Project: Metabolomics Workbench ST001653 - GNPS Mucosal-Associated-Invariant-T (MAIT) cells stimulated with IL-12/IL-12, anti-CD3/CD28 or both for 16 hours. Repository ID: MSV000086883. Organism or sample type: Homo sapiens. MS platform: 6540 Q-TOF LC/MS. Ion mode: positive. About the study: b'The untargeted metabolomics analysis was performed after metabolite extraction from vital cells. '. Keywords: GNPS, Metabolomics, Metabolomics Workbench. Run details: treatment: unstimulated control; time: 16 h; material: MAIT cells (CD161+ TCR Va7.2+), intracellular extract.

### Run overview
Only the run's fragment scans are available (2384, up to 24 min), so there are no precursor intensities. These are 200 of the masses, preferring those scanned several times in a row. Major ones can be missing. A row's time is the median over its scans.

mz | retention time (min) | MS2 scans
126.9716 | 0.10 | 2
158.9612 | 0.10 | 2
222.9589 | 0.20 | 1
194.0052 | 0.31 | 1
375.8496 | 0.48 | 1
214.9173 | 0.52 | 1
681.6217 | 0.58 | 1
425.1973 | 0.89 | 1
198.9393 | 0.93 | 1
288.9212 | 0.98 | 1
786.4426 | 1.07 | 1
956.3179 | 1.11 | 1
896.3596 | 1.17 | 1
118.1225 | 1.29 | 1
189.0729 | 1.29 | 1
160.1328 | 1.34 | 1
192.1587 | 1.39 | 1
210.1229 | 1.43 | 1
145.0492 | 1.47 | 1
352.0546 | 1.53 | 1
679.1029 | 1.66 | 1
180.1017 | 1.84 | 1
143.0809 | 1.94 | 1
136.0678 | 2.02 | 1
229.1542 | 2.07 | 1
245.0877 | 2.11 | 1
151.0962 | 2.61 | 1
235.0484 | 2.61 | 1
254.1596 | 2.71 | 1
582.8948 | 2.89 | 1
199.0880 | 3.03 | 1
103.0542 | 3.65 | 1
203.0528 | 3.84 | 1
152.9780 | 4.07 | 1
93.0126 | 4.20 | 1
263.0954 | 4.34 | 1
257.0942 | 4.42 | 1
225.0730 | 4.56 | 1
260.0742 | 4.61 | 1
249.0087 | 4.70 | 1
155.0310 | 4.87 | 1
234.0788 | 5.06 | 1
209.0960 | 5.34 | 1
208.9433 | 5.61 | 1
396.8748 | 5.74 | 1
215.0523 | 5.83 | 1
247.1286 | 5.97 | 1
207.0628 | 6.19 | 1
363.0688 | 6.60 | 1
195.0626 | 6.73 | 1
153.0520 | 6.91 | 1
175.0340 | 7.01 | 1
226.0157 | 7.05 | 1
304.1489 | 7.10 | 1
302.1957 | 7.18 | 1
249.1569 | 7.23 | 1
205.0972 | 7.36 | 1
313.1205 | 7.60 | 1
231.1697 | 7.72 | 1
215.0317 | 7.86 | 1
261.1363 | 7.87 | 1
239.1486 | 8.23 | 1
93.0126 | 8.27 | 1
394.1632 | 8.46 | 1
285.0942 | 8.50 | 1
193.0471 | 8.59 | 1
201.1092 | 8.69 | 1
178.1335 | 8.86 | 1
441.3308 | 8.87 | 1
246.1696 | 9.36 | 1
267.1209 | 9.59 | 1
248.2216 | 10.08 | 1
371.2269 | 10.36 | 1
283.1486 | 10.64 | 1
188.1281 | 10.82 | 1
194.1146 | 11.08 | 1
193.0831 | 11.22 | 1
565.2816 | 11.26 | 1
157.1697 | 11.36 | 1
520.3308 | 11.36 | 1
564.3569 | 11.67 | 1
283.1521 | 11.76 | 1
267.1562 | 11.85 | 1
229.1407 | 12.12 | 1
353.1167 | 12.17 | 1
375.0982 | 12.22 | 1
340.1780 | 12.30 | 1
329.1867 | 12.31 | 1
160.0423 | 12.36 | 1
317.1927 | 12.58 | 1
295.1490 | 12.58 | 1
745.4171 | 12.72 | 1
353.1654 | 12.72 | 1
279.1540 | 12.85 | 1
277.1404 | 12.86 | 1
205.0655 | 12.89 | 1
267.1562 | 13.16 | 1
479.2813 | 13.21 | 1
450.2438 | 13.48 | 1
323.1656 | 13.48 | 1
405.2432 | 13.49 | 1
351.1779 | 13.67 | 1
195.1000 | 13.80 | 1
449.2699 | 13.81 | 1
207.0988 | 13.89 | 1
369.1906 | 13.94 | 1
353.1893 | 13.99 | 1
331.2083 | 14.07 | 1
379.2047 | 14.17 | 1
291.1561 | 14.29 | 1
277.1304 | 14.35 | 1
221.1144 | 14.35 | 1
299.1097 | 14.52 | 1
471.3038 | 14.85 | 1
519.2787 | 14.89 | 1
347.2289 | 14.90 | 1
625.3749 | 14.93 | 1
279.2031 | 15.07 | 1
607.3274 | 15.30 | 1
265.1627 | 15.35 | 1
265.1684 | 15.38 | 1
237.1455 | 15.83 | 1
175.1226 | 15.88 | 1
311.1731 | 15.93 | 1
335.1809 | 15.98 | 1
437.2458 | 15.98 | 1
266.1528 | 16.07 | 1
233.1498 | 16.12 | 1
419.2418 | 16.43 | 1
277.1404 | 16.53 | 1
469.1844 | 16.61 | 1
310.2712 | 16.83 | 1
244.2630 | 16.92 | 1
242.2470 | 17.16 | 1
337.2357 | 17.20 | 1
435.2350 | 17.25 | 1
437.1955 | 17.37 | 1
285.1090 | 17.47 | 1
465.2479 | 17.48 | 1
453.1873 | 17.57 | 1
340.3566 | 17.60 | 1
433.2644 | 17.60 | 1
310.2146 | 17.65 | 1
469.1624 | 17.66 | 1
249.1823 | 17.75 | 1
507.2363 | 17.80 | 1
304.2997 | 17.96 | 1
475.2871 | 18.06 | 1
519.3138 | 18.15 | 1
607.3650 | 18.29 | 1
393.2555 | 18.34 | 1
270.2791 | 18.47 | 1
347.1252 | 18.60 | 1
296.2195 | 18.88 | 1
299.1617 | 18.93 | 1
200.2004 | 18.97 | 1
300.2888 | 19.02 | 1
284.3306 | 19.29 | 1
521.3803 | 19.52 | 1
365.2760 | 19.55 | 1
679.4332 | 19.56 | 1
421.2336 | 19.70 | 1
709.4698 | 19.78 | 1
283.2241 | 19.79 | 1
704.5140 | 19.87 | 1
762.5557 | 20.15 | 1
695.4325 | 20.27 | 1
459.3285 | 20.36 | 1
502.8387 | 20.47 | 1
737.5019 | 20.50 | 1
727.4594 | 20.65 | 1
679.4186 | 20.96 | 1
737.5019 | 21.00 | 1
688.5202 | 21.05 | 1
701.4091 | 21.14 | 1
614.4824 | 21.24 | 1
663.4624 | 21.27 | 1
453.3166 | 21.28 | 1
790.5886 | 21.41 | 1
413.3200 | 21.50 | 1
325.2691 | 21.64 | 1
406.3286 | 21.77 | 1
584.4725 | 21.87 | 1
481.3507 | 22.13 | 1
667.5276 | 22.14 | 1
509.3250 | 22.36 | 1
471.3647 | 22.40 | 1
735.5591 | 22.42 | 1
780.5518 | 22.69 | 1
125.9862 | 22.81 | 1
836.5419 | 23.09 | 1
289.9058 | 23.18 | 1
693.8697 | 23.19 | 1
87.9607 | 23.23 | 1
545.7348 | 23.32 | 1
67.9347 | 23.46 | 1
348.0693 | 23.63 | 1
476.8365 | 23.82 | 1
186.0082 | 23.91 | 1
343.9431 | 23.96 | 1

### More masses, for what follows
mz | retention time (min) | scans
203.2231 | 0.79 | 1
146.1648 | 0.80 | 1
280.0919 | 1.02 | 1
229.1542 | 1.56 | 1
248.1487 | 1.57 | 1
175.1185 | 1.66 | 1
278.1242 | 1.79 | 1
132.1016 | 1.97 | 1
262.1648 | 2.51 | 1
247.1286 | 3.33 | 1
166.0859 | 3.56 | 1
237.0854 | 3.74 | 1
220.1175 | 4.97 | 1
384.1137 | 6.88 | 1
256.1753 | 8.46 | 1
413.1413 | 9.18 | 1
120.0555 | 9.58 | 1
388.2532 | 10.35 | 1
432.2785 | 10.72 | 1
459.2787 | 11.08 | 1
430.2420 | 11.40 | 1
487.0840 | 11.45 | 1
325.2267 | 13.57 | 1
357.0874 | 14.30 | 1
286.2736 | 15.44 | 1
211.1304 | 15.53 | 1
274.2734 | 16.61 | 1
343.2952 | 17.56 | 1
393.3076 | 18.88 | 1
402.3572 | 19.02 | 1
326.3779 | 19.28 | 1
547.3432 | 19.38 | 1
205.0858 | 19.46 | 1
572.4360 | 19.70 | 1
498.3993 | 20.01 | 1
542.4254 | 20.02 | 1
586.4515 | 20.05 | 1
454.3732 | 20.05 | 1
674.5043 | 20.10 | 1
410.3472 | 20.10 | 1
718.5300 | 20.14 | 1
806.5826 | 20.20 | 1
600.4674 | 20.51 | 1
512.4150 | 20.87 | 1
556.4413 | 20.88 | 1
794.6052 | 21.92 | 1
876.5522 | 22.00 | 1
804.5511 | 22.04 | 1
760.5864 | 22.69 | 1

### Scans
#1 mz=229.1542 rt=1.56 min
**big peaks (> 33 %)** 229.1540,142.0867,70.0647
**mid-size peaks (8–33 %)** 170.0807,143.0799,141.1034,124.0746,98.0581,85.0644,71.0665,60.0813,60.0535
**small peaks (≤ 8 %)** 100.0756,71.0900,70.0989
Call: [M]+ of C11H21N2O3; best candidate, uncertain: Tmap, CC(C(=O)N1CCCC1C(=O)[O-])[N+](C)(C)C. A better scan would help confirm this. Confidence 0.65.
Possible structures for C11H20N2O3 [M]+ (probability):
- Tmap, CC(C(=O)N1CCCC1C(=O)[O-])[N+](C)(C)C, p=0.65
- none of these, p=0.35
Fragment ions:
- 60.0813 C3H10N+
- 70.0647 C4H8N+
- 85.0644 C5H9O+
- 100.0756 C5H10NO+
- 124.0746 C7H10NO+
- 142.0867 C7H12NO2+ loss of C4H9NO
- 170.0807 C8H12NO3+ loss of C3H9N
- 229.1540 precursor

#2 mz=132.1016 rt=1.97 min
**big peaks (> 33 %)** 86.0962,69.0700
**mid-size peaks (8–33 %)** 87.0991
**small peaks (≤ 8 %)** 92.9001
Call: [M+H]+ of C6H13NO2; probably Isoleucine, CCC(C)C(N)C(=O)O or a near isomer. Confidence 0.82.
Fragment ions:
- 69.0700 C5H9+ loss of CH5NO2
- 86.0962 C5H12N+ loss of CH2O2

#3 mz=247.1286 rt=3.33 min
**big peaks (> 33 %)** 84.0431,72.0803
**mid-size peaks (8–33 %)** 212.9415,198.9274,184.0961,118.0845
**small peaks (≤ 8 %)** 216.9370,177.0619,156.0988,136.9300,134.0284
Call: [M+H]+ of C10H18N2O5; probably Val-Glu, CC(C)C(N)C(=O)NC(CCC(=O)O)C(=O)O or a near isomer. Confidence 0.74. Likely class: Carboxylic acids and derivatives. A better scan would help confirm this.
Possible structures for C10H18N2O5 [M+H]+ (probability):
- Val-Glu, CC(C)C(N)C(=O)NC(CCC(=O)O)C(=O)O, p=0.31
- gamma-glutamylvaline, CC(C)C(NC(=O)CCC(N)C(=O)O)C(=O)O, p=0.21
- none of these, p=0.48
Fragment ions:
- 72.0803 C4H10N+
- 184.0961 C9H14NO3+ loss of CH5NO2

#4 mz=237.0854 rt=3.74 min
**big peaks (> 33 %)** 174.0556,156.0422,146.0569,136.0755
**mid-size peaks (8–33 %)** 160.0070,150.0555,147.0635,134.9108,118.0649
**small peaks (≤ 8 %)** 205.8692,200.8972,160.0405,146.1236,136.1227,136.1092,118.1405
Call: [M+H]+ of C11H12N2O4; best candidate, uncertain: Formylkynurenine, NC(CC(=O)c1ccccc1NC=O)C(=O)O. A better scan would help confirm this. Confidence 0.53.
Possible structures for C11H12N2O4 [M+H]+ (probability):
- Formylkynurenine, NC(CC(=O)c1ccccc1NC=O)C(=O)O, p=0.53
- 4-(2-aminophenyl)-2-formamido-4-oxobutanoic acid, Nc1ccccc1C(=O)CC(NC=O)C(=O)O, p=0.03
- none of these, p=0.44
Fragment ions:
- 118.0649 C8H8N+
- 136.0755 C8H10NO+
- 150.0555 C8H8NO2+ loss of C3H5NO2
- 156.0422 C7H8O4+•
- 174.0556 C10H8NO2+ loss of CH5NO2

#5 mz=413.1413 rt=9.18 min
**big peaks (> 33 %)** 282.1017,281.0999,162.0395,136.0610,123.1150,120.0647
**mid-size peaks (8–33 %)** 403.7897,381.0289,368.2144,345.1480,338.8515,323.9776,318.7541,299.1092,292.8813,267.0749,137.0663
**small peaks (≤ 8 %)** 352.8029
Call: [M+H]+ of C15H20N6O8; best candidate, uncertain: N6-Threonylcarbamoyladenosine, CC(O)C(NC(=O)Nc1ncnc2c1ncn2C1OC(CO)C(O)C1O)C(=O)O. Confidence 0.63.
Possible structures for C15H20N6O8 [M+H]+ (probability):
- N6-Threonylcarbamoyladenosine, CC(O)C(NC(=O)Nc1ncnc2c1ncn2C1OC(CO)C(O)C1O)C(=O)O, p=0.63
- CC(O)C(NC(=O)Nc1ncnc2c1ncn2C1(CO)OCC(O)C1O)C(=O)O, p=0.05
- CC(O)C(NC(=O)Nc1nc2cncnc2n1C1OC(CO)C(O)C1O)C(=O)O, p=0.04
- none of these, p=0.28
Fragment ions:
- 120.0647 C4H10NO3+
- 162.0395 C5H8NO5+
- 281.0999 C10H13N6O4+
- 299.1092 C10H15N6O5+

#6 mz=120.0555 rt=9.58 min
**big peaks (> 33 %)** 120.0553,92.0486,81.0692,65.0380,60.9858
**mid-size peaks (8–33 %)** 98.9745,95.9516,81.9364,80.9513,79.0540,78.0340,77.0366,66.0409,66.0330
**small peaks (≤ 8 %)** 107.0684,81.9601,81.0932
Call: [M+H]+ of C6H5N3; best candidate, uncertain: Benzotriazole, c1ccc2n[nH]nc2c1. Some main peaks are unassigned, so the spectrum may be mixed.

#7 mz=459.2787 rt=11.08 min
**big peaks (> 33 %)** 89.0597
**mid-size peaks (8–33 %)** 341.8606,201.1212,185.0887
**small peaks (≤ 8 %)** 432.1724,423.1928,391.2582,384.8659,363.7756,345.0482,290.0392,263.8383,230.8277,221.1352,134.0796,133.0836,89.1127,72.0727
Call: [M+H]+ of C20H42O11, probably decaethylene glycol, OCCOCCOCCOCCOCCOCCOCCOCCOCCOCCO. Confidence 0.83.
Possible structures for C20H42O11 [M+H]+ (probability):
- decaethylene glycol, OCCOCCOCCOCCOCCOCCOCCOCCOCCOCCO, p=0.83
- none of these, p=0.17
Fragment ions:
- 89.0597 C4H9O2+

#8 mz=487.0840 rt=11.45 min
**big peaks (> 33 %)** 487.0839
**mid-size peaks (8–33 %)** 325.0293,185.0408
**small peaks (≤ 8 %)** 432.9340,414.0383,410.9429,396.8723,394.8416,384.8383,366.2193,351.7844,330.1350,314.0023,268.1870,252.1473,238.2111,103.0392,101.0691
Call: Tentatively Hyperoside, O=c1c(OC2OC(CO)C(O)C(O)C2O)c(-c2ccc(O)c(O)c2)oc2cc(O)cc(O)c12 or a related isomer (C21H20O12, [M+Na]+).

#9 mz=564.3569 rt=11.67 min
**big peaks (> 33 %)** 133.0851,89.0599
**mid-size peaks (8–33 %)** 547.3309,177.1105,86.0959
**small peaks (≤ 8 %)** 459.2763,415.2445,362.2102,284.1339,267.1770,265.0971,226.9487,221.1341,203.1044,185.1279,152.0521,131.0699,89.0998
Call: [M+NH4]+ of C24H50O13, probably dodecaethylene glycol, OCCOCCOCCOCCOCCOCCOCCOCCOCCOCCOCCOCCO. A better scan would help confirm this. Confidence 0.79.
Possible structures for C24H50O13 [M+NH4]+ (probability):
- dodecaethylene glycol, OCCOCCOCCOCCOCCOCCOCCOCCOCCOCCOCCOCCO, p=0.79
- none of these, p=0.21
Fragment ions:
- 89.0599 C4H9O2+
- 131.0699 C6H11O3+
- 133.0851 C6H13O3+
- 284.1339 C10H22NO8+
- 547.3309 C24H51O13+ loss of NH3

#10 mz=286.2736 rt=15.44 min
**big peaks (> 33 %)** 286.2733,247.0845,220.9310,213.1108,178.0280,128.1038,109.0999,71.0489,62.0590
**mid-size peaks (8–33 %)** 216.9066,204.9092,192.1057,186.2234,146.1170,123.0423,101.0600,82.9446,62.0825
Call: Fragments are those of a N-acylethanolamine. Mass fits NAE 15:0, C17H35NO2, as [M+H]+. Branching and the place of the chain on the backbone are not determined.
Fragment ions:
- 62.0590 C2H8NO+
- 71.0489 C4H7O+
- 101.0600 C5H9O2+
- 146.1170 C7H16NO2+
- 286.2733 precursor

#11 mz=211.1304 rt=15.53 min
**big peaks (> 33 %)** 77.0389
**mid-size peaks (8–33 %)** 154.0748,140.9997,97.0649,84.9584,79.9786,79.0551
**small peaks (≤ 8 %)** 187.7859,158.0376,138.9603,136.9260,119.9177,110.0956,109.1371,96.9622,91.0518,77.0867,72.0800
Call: Tentatively 10-Hydroxydecanoic acid, O=C(O)CCCCCCCCCO or a related isomer (C10H20O3, [M+Na]+). Confidence 0.67.
Possible structures for C10H20O3 [M+Na]+ (probability):
- 10-Hydroxydecanoic acid, O=C(O)CCCCCCCCCO, p=0.44
- 2,6-Dimethyl-7-octene-2,3,6-triol, C=CC(C)(O)CCC(O)C(C)(C)O, p=0.03
- none of these, p=0.53
Fragment ions:
- 77.0389 C6H5+
- 79.0551 C6H7+
- 97.0649 C6H9O+

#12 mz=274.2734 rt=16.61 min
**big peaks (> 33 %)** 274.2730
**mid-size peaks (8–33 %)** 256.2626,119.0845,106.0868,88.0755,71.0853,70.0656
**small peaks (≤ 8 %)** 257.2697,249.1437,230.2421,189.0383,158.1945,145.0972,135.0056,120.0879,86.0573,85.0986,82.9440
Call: Tentatively Lauryldiethanolamine, CCCCCCCCCCCCN(CCO)CCO or a related isomer (C16H35NO2, [M+H]+). Confidence 0.61.
Possible structures (probability):
- Lauryldiethanolamine, CCCCCCCCCCCCN(CCO)CCO as [M+H]+, p=0.44
- Palmitic acid, CCCCCCCCCCCCCCCC(=O)O as [M+NH4]+, p=0.42
- none of these, p=0.14
Fragment ions:
- 70.0656 C4H8N+
- 71.0853 C5H11+
- 88.0755 C4H10NO+
- 106.0868 C4H12NO2+
- 256.2626 C16H34NO+ loss of H2O
- 274.2730 precursor

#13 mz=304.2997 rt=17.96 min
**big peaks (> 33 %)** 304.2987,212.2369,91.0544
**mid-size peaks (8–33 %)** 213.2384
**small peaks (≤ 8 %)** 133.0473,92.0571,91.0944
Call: [M]+ of C21H38N: Benzododecinium, CCCCCCCCCCCC[N+](C)(C)Cc1ccccc1, or an isomer much like it. Confidence 0.92.
Fragment ions:
- 91.0544 C7H7+
- 212.2369 C14H30N+ loss of C7H8
- 304.2987 precursor

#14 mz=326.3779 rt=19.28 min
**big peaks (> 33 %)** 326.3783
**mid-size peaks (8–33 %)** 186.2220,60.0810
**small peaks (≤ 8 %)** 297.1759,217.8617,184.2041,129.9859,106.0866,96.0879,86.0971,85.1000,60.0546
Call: Tentatively Didecyl-dimethylammonium, CCCCCCCCCC[N+](C)(C)CCCCCCCCCC or a related isomer (C22H48N, [M]+). Confidence 0.65.
Possible structures for C22H48N [M]+ (probability):
- Didecyl-dimethylammonium, CCCCCCCCCC[N+](C)(C)CCCCCCCCCC, p=0.47
- trimethyl(nonadecyl)azanium, CCCCCCCCCCCCCCCCCCC[N+](C)(C)C, p=0.15
- none of these, p=0.38
Fragment ions:
- 60.0810 C3H10N+
- 86.0971 C5H12N+
- 186.2220 C12H28N+
- 326.3783 precursor

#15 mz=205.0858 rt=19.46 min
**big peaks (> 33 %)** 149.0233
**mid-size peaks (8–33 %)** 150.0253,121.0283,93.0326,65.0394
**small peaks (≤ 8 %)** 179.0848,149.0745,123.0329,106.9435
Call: [M+H-H2O]+ of C12H14O4, probably Monobutyl phthalate, CCCCOC(=O)c1ccccc1C(=O)O. Confidence 0.75.
Possible structures for C12H14O4 [M+H-H2O]+ (probability):
- Monobutyl phthalate, CCCCOC(=O)c1ccccc1C(=O)O, p=0.75
- none of these, p=0.25
Fragment ions:
- 65.0394 C5H5+
- 93.0326 C6H5O+
- 121.0283 C7H5O2+ loss of C5H8O
- 149.0233 C8H5O3+ loss of C4H8

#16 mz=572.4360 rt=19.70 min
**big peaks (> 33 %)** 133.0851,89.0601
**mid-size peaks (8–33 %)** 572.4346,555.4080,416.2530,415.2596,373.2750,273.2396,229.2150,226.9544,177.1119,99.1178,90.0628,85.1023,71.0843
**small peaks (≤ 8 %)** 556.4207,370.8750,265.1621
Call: Tentatively CCCCCCCCCCOCCOCCOCCOCCOCCOCCOCCOCCOCCO or a related isomer (C28H58O10, [M+NH4]+). A better scan would help confirm this. Confidence 0.58.
Fragment ions:
- 89.0601 C4H9O2+
- 133.0851 C6H13O3+
- 177.1119 C8H17O4+
- 229.2150 C14H29O2+
- 555.4080 C28H59O10+ loss of NH3
- 572.4346 precursor

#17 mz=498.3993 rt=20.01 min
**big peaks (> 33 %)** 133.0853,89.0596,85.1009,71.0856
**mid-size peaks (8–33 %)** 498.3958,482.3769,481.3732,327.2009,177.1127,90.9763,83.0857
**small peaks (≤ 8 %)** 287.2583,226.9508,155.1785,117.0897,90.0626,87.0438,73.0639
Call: Tentatively CCCCCCCCCCCOCCOCCOCCOCCOCCOCCOCCO or a related isomer (C25H52O8, [M+NH4]+). Confidence 0.53.
Fragment ions:
- 71.0856 C5H11+
- 73.0639 C4H9O+
- 83.0857 C6H11+
- 85.1009 C6H13+
- 87.0438 C4H7O2+
- 89.0596 C4H9O2+
- 133.0853 C6H13O3+
- 155.1785 C11H23+
- 177.1127 C8H17O4+
- 327.2009 C14H31O8+
- 481.3732 C25H53O8+ loss of NH3
- 498.3958 precursor

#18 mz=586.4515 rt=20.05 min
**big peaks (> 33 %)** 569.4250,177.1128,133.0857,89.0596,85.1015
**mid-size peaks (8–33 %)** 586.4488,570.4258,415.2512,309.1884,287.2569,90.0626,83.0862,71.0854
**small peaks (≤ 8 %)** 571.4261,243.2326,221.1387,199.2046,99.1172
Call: Tentatively CCCCCCCCCCCOCCOCCOCCOCCOCCOCCOCCOCCOCCO or a related isomer (C29H60O10, [M+NH4]+). Confidence 0.59.
Fragment ions:
- 71.0854 C5H11+
- 83.0862 C6H11+
- 85.1015 C6H13+
- 89.0596 C4H9O2+
- 99.1172 C7H15+
- 133.0857 C6H13O3+
- 177.1128 C8H17O4+
- 199.2046 C13H27O+
- 221.1387 C10H21O5+
- 243.2326 C15H31O2+
- 287.2569 C17H35O3+
- 415.2512 C18H39O10+
- 569.4250 C29H61O10+ loss of NH3
- 586.4488 precursor

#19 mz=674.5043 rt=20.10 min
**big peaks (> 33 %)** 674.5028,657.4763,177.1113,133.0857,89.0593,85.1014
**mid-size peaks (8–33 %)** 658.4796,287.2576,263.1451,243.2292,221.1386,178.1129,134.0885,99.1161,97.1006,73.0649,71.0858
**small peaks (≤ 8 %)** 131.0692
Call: Tentatively CCCCCCCCCCCOCCOCCOCCOCCOCCOCCOCCOCCOCCOCCOCCO or a related isomer (C33H68O12, [M+NH4]+). Confidence 0.56.
Fragment ions:
- 71.0858 C5H11+
- 73.0649 C4H9O+
- 85.1014 C6H13+
- 89.0593 C4H9O2+
- 97.1006 C7H13+
- 99.1161 C7H15+
- 131.0692 C6H11O3+
- 133.0857 C6H13O3+
- 177.1113 C8H17O4+
- 221.1386 C10H21O5+
- 287.2576 C17H35O3+
- 657.4763 C33H69O12+ loss of NH3
- 674.5028 precursor

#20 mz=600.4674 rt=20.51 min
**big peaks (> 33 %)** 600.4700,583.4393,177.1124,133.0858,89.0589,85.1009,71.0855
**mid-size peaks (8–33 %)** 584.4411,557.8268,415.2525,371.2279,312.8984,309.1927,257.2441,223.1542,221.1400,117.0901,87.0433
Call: [M+NH4]+ of C30H62O10; probably Polidocanol, CCCCCCCCCCCCOCCOCCOCCOCCOCCOCCOCCOCCOCCO or a near isomer. Confidence 0.78. Likely class: Organooxygen compounds.
Fragment ions:
- 71.0855 C5H11+
- 85.1009 C6H13+
- 87.0433 C4H7O2+
- 89.0589 C4H9O2+
- 117.0901 C6H13O2+
- 133.0858 C6H13O3+
- 177.1124 C8H17O4+
- 221.1400 C13H19NO2+•
- 223.1542 C10H23O5+
- 371.2279 C16H35O9+
- 415.2525 C18H39O10+
- 583.4393 C30H63O10+ loss of NH3
- 600.4700 precursor

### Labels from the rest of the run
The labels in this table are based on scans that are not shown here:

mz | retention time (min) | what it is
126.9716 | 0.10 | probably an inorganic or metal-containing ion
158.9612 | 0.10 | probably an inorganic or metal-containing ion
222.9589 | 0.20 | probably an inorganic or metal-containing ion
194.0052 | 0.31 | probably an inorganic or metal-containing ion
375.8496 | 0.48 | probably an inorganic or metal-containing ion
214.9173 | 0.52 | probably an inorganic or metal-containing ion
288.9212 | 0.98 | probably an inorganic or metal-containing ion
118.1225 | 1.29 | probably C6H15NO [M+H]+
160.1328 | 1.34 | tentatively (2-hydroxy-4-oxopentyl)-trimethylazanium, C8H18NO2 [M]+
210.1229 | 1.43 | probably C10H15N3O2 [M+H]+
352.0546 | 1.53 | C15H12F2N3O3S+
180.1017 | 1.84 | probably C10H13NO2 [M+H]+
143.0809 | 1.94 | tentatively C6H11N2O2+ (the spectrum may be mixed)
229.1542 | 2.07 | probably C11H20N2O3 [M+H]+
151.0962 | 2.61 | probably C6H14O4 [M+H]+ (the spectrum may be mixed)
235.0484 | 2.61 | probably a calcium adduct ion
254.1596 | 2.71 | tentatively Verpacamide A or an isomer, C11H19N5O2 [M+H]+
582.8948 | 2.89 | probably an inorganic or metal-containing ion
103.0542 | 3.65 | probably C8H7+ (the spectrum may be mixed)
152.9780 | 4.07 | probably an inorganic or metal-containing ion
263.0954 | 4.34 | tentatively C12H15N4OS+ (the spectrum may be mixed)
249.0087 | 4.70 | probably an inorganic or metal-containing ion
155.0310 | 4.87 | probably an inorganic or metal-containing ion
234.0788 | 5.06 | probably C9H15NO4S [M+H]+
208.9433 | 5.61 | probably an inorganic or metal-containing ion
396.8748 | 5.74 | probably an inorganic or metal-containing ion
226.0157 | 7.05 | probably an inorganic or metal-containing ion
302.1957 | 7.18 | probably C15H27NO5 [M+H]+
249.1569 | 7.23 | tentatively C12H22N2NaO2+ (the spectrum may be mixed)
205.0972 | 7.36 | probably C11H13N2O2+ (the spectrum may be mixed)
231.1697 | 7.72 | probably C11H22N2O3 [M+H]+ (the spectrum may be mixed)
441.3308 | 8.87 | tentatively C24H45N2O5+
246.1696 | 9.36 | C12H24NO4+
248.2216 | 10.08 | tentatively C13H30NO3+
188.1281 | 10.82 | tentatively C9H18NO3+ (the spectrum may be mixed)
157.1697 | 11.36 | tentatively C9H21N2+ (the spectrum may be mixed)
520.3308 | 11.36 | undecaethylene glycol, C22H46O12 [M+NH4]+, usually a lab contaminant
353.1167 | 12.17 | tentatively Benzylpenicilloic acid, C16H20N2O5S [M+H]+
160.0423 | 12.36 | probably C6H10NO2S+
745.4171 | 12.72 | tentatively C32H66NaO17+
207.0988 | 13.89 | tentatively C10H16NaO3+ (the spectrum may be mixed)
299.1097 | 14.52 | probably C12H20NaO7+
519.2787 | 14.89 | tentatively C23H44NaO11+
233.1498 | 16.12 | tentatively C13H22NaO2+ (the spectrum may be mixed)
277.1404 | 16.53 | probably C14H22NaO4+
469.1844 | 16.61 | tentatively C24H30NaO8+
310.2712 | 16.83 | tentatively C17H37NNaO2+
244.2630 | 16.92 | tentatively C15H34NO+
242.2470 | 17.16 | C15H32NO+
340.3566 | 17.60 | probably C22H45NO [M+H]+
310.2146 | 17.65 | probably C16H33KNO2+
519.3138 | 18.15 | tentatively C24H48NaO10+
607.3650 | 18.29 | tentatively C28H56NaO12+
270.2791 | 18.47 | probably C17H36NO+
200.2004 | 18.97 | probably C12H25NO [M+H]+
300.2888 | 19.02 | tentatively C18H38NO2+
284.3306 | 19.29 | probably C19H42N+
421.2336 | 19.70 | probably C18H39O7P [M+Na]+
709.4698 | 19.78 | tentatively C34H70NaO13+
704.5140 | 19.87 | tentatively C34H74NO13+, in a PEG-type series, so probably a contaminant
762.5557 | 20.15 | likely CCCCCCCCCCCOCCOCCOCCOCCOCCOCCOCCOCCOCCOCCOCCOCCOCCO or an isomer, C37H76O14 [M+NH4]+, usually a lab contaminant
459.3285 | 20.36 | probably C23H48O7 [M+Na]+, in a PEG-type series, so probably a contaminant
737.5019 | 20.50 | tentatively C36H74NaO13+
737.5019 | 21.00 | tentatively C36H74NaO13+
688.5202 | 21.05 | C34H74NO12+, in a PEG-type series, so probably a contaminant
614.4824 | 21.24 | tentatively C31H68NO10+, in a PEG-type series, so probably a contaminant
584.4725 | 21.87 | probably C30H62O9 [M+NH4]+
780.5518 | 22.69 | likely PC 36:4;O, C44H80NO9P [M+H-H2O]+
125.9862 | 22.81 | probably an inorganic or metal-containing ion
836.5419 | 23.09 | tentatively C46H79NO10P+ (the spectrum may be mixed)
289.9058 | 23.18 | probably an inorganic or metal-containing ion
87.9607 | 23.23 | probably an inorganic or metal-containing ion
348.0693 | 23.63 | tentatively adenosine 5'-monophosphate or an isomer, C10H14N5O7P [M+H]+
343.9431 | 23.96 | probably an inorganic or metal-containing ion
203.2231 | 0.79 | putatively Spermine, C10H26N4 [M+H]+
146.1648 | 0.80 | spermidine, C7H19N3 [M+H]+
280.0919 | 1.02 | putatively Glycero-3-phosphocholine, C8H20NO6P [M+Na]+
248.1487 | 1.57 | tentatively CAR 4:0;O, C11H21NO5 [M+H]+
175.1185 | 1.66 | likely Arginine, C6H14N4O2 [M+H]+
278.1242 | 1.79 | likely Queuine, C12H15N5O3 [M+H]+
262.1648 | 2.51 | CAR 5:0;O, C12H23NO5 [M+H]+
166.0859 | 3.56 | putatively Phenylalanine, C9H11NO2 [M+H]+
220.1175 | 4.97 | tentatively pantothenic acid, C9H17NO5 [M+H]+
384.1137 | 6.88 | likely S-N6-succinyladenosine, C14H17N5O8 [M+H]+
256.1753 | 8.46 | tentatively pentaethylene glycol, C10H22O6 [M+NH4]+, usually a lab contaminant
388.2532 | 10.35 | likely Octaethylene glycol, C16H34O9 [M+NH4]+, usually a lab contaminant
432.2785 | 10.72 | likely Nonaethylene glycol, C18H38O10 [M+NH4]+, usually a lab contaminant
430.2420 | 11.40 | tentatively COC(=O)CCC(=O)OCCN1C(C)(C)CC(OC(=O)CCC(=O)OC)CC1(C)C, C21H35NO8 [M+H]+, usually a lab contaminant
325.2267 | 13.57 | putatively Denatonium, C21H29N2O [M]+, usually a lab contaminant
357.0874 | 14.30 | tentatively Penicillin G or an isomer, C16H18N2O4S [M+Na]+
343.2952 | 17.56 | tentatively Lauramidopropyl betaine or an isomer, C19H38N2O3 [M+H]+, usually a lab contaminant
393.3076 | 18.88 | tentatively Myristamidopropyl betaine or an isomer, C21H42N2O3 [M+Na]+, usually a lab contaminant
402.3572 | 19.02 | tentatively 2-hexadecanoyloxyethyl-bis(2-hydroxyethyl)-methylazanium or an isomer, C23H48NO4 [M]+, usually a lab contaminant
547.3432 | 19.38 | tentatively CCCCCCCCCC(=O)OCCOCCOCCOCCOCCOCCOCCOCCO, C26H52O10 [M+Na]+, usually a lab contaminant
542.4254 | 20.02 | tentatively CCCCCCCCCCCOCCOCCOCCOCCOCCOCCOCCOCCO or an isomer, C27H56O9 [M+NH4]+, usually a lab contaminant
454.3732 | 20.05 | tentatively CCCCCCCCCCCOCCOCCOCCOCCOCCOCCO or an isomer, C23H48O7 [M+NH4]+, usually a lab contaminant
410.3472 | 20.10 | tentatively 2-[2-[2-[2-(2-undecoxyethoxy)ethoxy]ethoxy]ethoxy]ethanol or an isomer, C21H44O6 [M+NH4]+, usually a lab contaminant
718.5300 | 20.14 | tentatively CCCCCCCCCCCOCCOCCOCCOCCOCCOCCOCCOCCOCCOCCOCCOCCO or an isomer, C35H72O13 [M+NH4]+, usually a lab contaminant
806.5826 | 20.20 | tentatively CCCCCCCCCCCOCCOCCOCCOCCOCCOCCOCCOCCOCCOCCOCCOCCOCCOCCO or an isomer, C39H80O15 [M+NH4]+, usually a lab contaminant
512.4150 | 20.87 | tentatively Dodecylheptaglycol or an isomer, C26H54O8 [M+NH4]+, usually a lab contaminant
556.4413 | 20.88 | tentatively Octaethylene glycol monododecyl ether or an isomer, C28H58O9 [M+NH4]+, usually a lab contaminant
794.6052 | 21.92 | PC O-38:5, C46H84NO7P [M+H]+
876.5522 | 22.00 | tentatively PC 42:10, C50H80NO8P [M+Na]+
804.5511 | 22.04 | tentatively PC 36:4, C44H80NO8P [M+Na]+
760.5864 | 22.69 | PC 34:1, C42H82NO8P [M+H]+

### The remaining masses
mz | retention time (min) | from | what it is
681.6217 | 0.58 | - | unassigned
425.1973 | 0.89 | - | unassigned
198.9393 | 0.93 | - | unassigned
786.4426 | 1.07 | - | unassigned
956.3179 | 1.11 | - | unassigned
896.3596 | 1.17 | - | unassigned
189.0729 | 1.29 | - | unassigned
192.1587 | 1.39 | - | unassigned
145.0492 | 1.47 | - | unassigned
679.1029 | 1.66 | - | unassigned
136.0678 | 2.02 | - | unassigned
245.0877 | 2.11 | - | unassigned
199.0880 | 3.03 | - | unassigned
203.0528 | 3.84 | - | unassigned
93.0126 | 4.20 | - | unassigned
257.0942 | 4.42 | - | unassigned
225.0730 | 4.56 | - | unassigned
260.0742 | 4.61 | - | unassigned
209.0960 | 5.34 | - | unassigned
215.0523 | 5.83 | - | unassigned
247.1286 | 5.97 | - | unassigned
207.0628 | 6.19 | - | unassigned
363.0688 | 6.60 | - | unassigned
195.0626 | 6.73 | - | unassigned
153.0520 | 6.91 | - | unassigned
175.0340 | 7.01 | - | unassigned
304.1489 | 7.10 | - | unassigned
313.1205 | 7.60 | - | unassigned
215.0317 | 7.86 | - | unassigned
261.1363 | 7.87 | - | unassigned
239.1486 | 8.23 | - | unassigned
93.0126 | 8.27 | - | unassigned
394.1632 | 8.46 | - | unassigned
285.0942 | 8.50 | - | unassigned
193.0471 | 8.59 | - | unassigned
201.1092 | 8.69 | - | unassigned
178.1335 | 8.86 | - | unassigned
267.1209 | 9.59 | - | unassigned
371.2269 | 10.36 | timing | probably [M+H]+ of the molecule that gives 388.2532 (likely Octaethylene glycol), usually a lab contaminant
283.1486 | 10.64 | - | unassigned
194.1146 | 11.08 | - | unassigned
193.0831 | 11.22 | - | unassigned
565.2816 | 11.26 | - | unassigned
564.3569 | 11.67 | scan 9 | likely dodecaethylene glycol, C24H50O13 [M+NH4]+, usually a lab contaminant
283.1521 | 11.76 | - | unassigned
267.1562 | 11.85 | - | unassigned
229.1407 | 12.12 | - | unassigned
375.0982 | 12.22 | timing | probably [M+Na]+ of the molecule that gives 353.1167 (tentatively Benzylpenicilloic acid)
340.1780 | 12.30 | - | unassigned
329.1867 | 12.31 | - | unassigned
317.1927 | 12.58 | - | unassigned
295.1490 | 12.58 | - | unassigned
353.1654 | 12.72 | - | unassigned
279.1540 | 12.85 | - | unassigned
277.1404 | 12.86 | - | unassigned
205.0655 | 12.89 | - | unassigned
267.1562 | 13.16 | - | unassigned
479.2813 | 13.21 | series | probably a PEG-type polymer or detergent, one of a series 44.026 Da apart in neutral mass
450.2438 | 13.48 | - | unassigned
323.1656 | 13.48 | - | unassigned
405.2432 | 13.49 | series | probably a PEG-type polymer or detergent, one of a series 44.026 Da apart in neutral mass
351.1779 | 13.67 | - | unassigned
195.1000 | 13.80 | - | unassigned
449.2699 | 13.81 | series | probably a PEG-type polymer or detergent, one of a series 44.026 Da apart in neutral mass
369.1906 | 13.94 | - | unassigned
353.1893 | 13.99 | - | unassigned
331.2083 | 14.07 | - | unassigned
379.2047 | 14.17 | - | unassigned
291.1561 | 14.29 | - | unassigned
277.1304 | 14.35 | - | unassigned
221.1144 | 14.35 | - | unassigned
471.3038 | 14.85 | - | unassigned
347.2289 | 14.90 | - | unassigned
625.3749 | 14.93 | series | probably a PEG-type polymer or detergent, one of a series 44.026 Da apart in neutral mass
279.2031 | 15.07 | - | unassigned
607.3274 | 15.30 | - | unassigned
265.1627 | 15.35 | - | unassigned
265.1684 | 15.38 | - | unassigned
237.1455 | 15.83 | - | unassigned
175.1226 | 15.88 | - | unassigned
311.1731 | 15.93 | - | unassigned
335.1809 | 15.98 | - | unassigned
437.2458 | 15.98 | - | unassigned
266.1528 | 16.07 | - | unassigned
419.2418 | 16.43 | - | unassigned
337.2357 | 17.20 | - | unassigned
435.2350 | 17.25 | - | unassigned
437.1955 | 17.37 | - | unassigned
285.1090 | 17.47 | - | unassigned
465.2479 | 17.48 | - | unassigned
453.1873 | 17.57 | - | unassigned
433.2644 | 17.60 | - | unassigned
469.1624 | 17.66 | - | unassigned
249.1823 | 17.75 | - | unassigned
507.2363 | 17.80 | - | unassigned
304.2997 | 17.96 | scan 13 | Benzododecinium or an isomer, C21H38N [M]+, usually a lab contaminant
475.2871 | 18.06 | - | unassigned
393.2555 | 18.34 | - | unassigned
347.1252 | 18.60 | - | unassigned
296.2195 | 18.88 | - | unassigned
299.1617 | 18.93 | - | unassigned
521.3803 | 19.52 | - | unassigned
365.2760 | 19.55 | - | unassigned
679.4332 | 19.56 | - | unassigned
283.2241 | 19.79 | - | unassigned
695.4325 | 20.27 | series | probably a PEG-type polymer or detergent, one of a series 44.026 Da apart in neutral mass
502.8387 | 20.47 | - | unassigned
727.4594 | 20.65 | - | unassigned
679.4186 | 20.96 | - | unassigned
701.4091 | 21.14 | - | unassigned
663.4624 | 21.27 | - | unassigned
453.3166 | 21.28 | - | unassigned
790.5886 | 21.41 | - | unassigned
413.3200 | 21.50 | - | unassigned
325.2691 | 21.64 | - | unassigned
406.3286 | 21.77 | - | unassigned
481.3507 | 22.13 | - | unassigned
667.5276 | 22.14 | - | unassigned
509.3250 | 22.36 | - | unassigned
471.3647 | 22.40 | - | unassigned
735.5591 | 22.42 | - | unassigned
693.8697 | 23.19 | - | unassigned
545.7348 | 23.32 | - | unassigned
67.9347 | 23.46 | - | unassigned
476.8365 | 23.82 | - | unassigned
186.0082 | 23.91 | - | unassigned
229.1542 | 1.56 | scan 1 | tentatively Tmap, C11H21N2O3 [M]+
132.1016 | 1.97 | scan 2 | likely Isoleucine or an isomer, C6H13NO2 [M+H]+
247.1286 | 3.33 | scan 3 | likely Val-Glu or an isomer, C10H18N2O5 [M+H]+
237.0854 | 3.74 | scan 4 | tentatively Formylkynurenine, C11H12N2O4 [M+H]+
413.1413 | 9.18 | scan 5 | tentatively N6-Threonylcarbamoyladenosine, C15H20N6O8 [M+H]+
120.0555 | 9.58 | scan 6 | tentatively Benzotriazole, C6H5N3 [M+H]+ (the spectrum may be mixed), usually a lab contaminant
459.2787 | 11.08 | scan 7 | likely decaethylene glycol, C20H42O11 [M+H]+, usually a lab contaminant
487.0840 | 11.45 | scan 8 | tentatively Hyperoside or an isomer, C21H20O12 [M+Na]+
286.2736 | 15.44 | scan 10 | NAE 15:0, C17H35NO2 [M+H]+
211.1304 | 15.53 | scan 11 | tentatively 10-Hydroxydecanoic acid or an isomer, C10H20O3 [M+Na]+
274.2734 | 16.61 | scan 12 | tentatively Lauryldiethanolamine or an isomer, C16H35NO2 [M+H]+, usually a lab contaminant
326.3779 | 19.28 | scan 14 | tentatively Didecyl-dimethylammonium or an isomer, C22H48N [M]+, usually a lab contaminant
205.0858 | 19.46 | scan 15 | likely Monobutyl phthalate, C12H14O4 [M+H-H2O]+, usually a lab contaminant
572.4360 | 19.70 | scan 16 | tentatively CCCCCCCCCCOCCOCCOCCOCCOCCOCCOCCOCCOCCO or an isomer, C28H58O10 [M+NH4]+, usually a lab contaminant
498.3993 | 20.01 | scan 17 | tentatively CCCCCCCCCCCOCCOCCOCCOCCOCCOCCOCCO or an isomer, C25H52O8 [M+NH4]+, usually a lab contaminant
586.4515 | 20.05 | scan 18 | tentatively CCCCCCCCCCCOCCOCCOCCOCCOCCOCCOCCOCCOCCO or an isomer, C29H60O10 [M+NH4]+, usually a lab contaminant
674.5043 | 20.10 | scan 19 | tentatively CCCCCCCCCCCOCCOCCOCCOCCOCCOCCOCCOCCOCCOCCOCCO or an isomer, C33H68O12 [M+NH4]+, usually a lab contaminant
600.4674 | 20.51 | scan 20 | likely Polidocanol or an isomer, C30H62O10 [M+NH4]+, usually a lab contaminant

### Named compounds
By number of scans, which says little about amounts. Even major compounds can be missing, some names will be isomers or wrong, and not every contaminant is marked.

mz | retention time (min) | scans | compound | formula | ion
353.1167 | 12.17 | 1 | tentatively Benzylpenicilloic acid | C16H20N2O5S | [M+H]+
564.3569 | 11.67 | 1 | likely dodecaethylene glycol, usually a lab contaminant | C24H50O13 | [M+NH4]+
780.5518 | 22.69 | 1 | likely PC 36:4;O | C44H80NO9P | [M+H-H2O]+
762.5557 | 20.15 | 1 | likely CCCCCCCCCCCOCCOCCOCCOCCOCCOCCOCCOCCOCCOCCOCCOCCOCCO or an isomer, usually a lab contaminant | C37H76O14 | [M+NH4]+
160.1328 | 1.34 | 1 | tentatively (2-hydroxy-4-oxopentyl)-trimethylazanium | C8H18NO2 | [M]+
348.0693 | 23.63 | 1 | tentatively adenosine 5'-monophosphate or an isomer | C10H14N5O7P | [M+H]+
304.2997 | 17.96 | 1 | Benzododecinium or an isomer, usually a lab contaminant | C21H38N | [M]+
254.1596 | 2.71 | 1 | tentatively Verpacamide A or an isomer | C11H19N5O2 | [M+H]+
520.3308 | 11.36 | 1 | undecaethylene glycol, usually a lab contaminant | C22H46O12 | [M+NH4]+
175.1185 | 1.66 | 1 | likely Arginine | C6H14N4O2 | [M+H]+
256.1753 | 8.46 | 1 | tentatively pentaethylene glycol, usually a lab contaminant | C10H22O6 | [M+NH4]+
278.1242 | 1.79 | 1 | likely Queuine | C12H15N5O3 | [M+H]+
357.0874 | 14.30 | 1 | tentatively Penicillin G or an isomer | C16H18N2O4S | [M+Na]+
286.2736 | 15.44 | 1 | NAE 15:0 | C17H35NO2 | [M+H]+
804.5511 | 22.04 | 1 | tentatively PC 36:4 | C44H80NO8P | [M+Na]+
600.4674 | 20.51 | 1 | likely Polidocanol or an isomer, usually a lab contaminant | C30H62O10 | [M+NH4]+
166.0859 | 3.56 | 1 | putatively Phenylalanine | C9H11NO2 | [M+H]+
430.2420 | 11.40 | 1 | tentatively COC(=O)CCC(=O)OCCN1C(C)(C)CC(OC(=O)CCC(=O)OC)CC1(C)C, usually a lab contaminant | C21H35NO8 | [M+H]+
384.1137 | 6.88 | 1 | likely S-N6-succinyladenosine | C14H17N5O8 | [M+H]+
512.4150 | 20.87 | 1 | tentatively Dodecylheptaglycol or an isomer, usually a lab contaminant | C26H54O8 | [M+NH4]+
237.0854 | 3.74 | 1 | tentatively Formylkynurenine | C11H12N2O4 | [M+H]+
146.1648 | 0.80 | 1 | spermidine | C7H19N3 | [M+H]+
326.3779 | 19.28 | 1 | tentatively Didecyl-dimethylammonium or an isomer, usually a lab contaminant | C22H48N | [M]+
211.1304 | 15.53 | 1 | tentatively 10-Hydroxydecanoic acid or an isomer | C10H20O3 | [M+Na]+
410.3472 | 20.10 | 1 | tentatively 2-[2-[2-[2-(2-undecoxyethoxy)ethoxy]ethoxy]ethoxy]ethanol or an isomer, usually a lab contaminant | C21H44O6 | [M+NH4]+
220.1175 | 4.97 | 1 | tentatively pantothenic acid | C9H17NO5 | [M+H]+
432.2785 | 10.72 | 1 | likely Nonaethylene glycol, usually a lab contaminant | C18H38O10 | [M+NH4]+
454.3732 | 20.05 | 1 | tentatively CCCCCCCCCCCOCCOCCOCCOCCOCCOCCO or an isomer, usually a lab contaminant | C23H48O7 | [M+NH4]+
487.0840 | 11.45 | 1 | tentatively Hyperoside or an isomer | C21H20O12 | [M+Na]+
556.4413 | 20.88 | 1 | tentatively Octaethylene glycol monododecyl ether or an isomer, usually a lab contaminant | C28H58O9 | [M+NH4]+
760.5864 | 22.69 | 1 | PC 34:1 | C42H82NO8P | [M+H]+
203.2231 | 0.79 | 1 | putatively Spermine | C10H26N4 | [M+H]+
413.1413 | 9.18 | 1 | tentatively N6-Threonylcarbamoyladenosine | C15H20N6O8 | [M+H]+
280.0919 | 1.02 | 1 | putatively Glycero-3-phosphocholine | C8H20NO6P | [M+Na]+
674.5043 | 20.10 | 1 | tentatively CCCCCCCCCCCOCCOCCOCCOCCOCCOCCOCCOCCOCCOCCOCCO or an isomer, usually a lab contaminant | C33H68O12 | [M+NH4]+
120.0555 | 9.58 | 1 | tentatively Benzotriazole (the spectrum may be mixed), usually a lab contaminant | C6H5N3 | [M+H]+
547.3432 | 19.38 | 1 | tentatively CCCCCCCCCC(=O)OCCOCCOCCOCCOCCOCCOCCOCCO, usually a lab contaminant | C26H52O10 | [M+Na]+
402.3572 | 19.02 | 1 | tentatively 2-hexadecanoyloxyethyl-bis(2-hydroxyethyl)-methylazanium or an isomer, usually a lab contaminant | C23H48NO4 | [M]+
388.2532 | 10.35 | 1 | likely Octaethylene glycol, usually a lab contaminant | C16H34O9 | [M+NH4]+
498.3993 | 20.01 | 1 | tentatively CCCCCCCCCCCOCCOCCOCCOCCOCCOCCOCCO or an isomer, usually a lab contaminant | C25H52O8 | [M+NH4]+
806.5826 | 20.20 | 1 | tentatively CCCCCCCCCCCOCCOCCOCCOCCOCCOCCOCCOCCOCCOCCOCCOCCOCCOCCO or an isomer, usually a lab contaminant | C39H80O15 | [M+NH4]+
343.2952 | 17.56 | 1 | tentatively Lauramidopropyl betaine or an isomer, usually a lab contaminant | C19H38N2O3 | [M+H]+
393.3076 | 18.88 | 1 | tentatively Myristamidopropyl betaine or an isomer, usually a lab contaminant | C21H42N2O3 | [M+Na]+
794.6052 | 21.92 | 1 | PC O-38:5 | C46H84NO7P | [M+H]+
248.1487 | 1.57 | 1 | tentatively CAR 4:0;O | C11H21NO5 | [M+H]+
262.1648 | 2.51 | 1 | CAR 5:0;O | C12H23NO5 | [M+H]+
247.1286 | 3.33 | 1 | likely Val-Glu or an isomer | C10H18N2O5 | [M+H]+
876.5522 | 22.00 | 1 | tentatively PC 42:10 | C50H80NO8P | [M+Na]+
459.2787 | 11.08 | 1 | likely decaethylene glycol, usually a lab contaminant | C20H42O11 | [M+H]+
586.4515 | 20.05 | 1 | tentatively CCCCCCCCCCCOCCOCCOCCOCCOCCOCCOCCOCCOCCO or an isomer, usually a lab contaminant | C29H60O10 | [M+NH4]+
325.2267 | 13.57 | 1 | putatively Denatonium, usually a lab contaminant | C21H29N2O | [M]+
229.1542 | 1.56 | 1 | tentatively Tmap | C11H21N2O3 | [M]+
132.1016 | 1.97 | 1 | likely Isoleucine or an isomer | C6H13NO2 | [M+H]+
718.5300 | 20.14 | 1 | tentatively CCCCCCCCCCCOCCOCCOCCOCCOCCOCCOCCOCCOCCOCCOCCOCCO or an isomer, usually a lab contaminant | C35H72O13 | [M+NH4]+
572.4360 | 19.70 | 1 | tentatively CCCCCCCCCCOCCOCCOCCOCCOCCOCCOCCOCCOCCO or an isomer, usually a lab contaminant | C28H58O10 | [M+NH4]+
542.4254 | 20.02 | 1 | tentatively CCCCCCCCCCCOCCOCCOCCOCCOCCOCCOCCOCCO or an isomer, usually a lab contaminant | C27H56O9 | [M+NH4]+
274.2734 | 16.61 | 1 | tentatively Lauryldiethanolamine or an isomer, usually a lab contaminant | C16H35NO2 | [M+H]+
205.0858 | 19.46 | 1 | likely Monobutyl phthalate, usually a lab contaminant | C12H14O4 | [M+H-H2O]+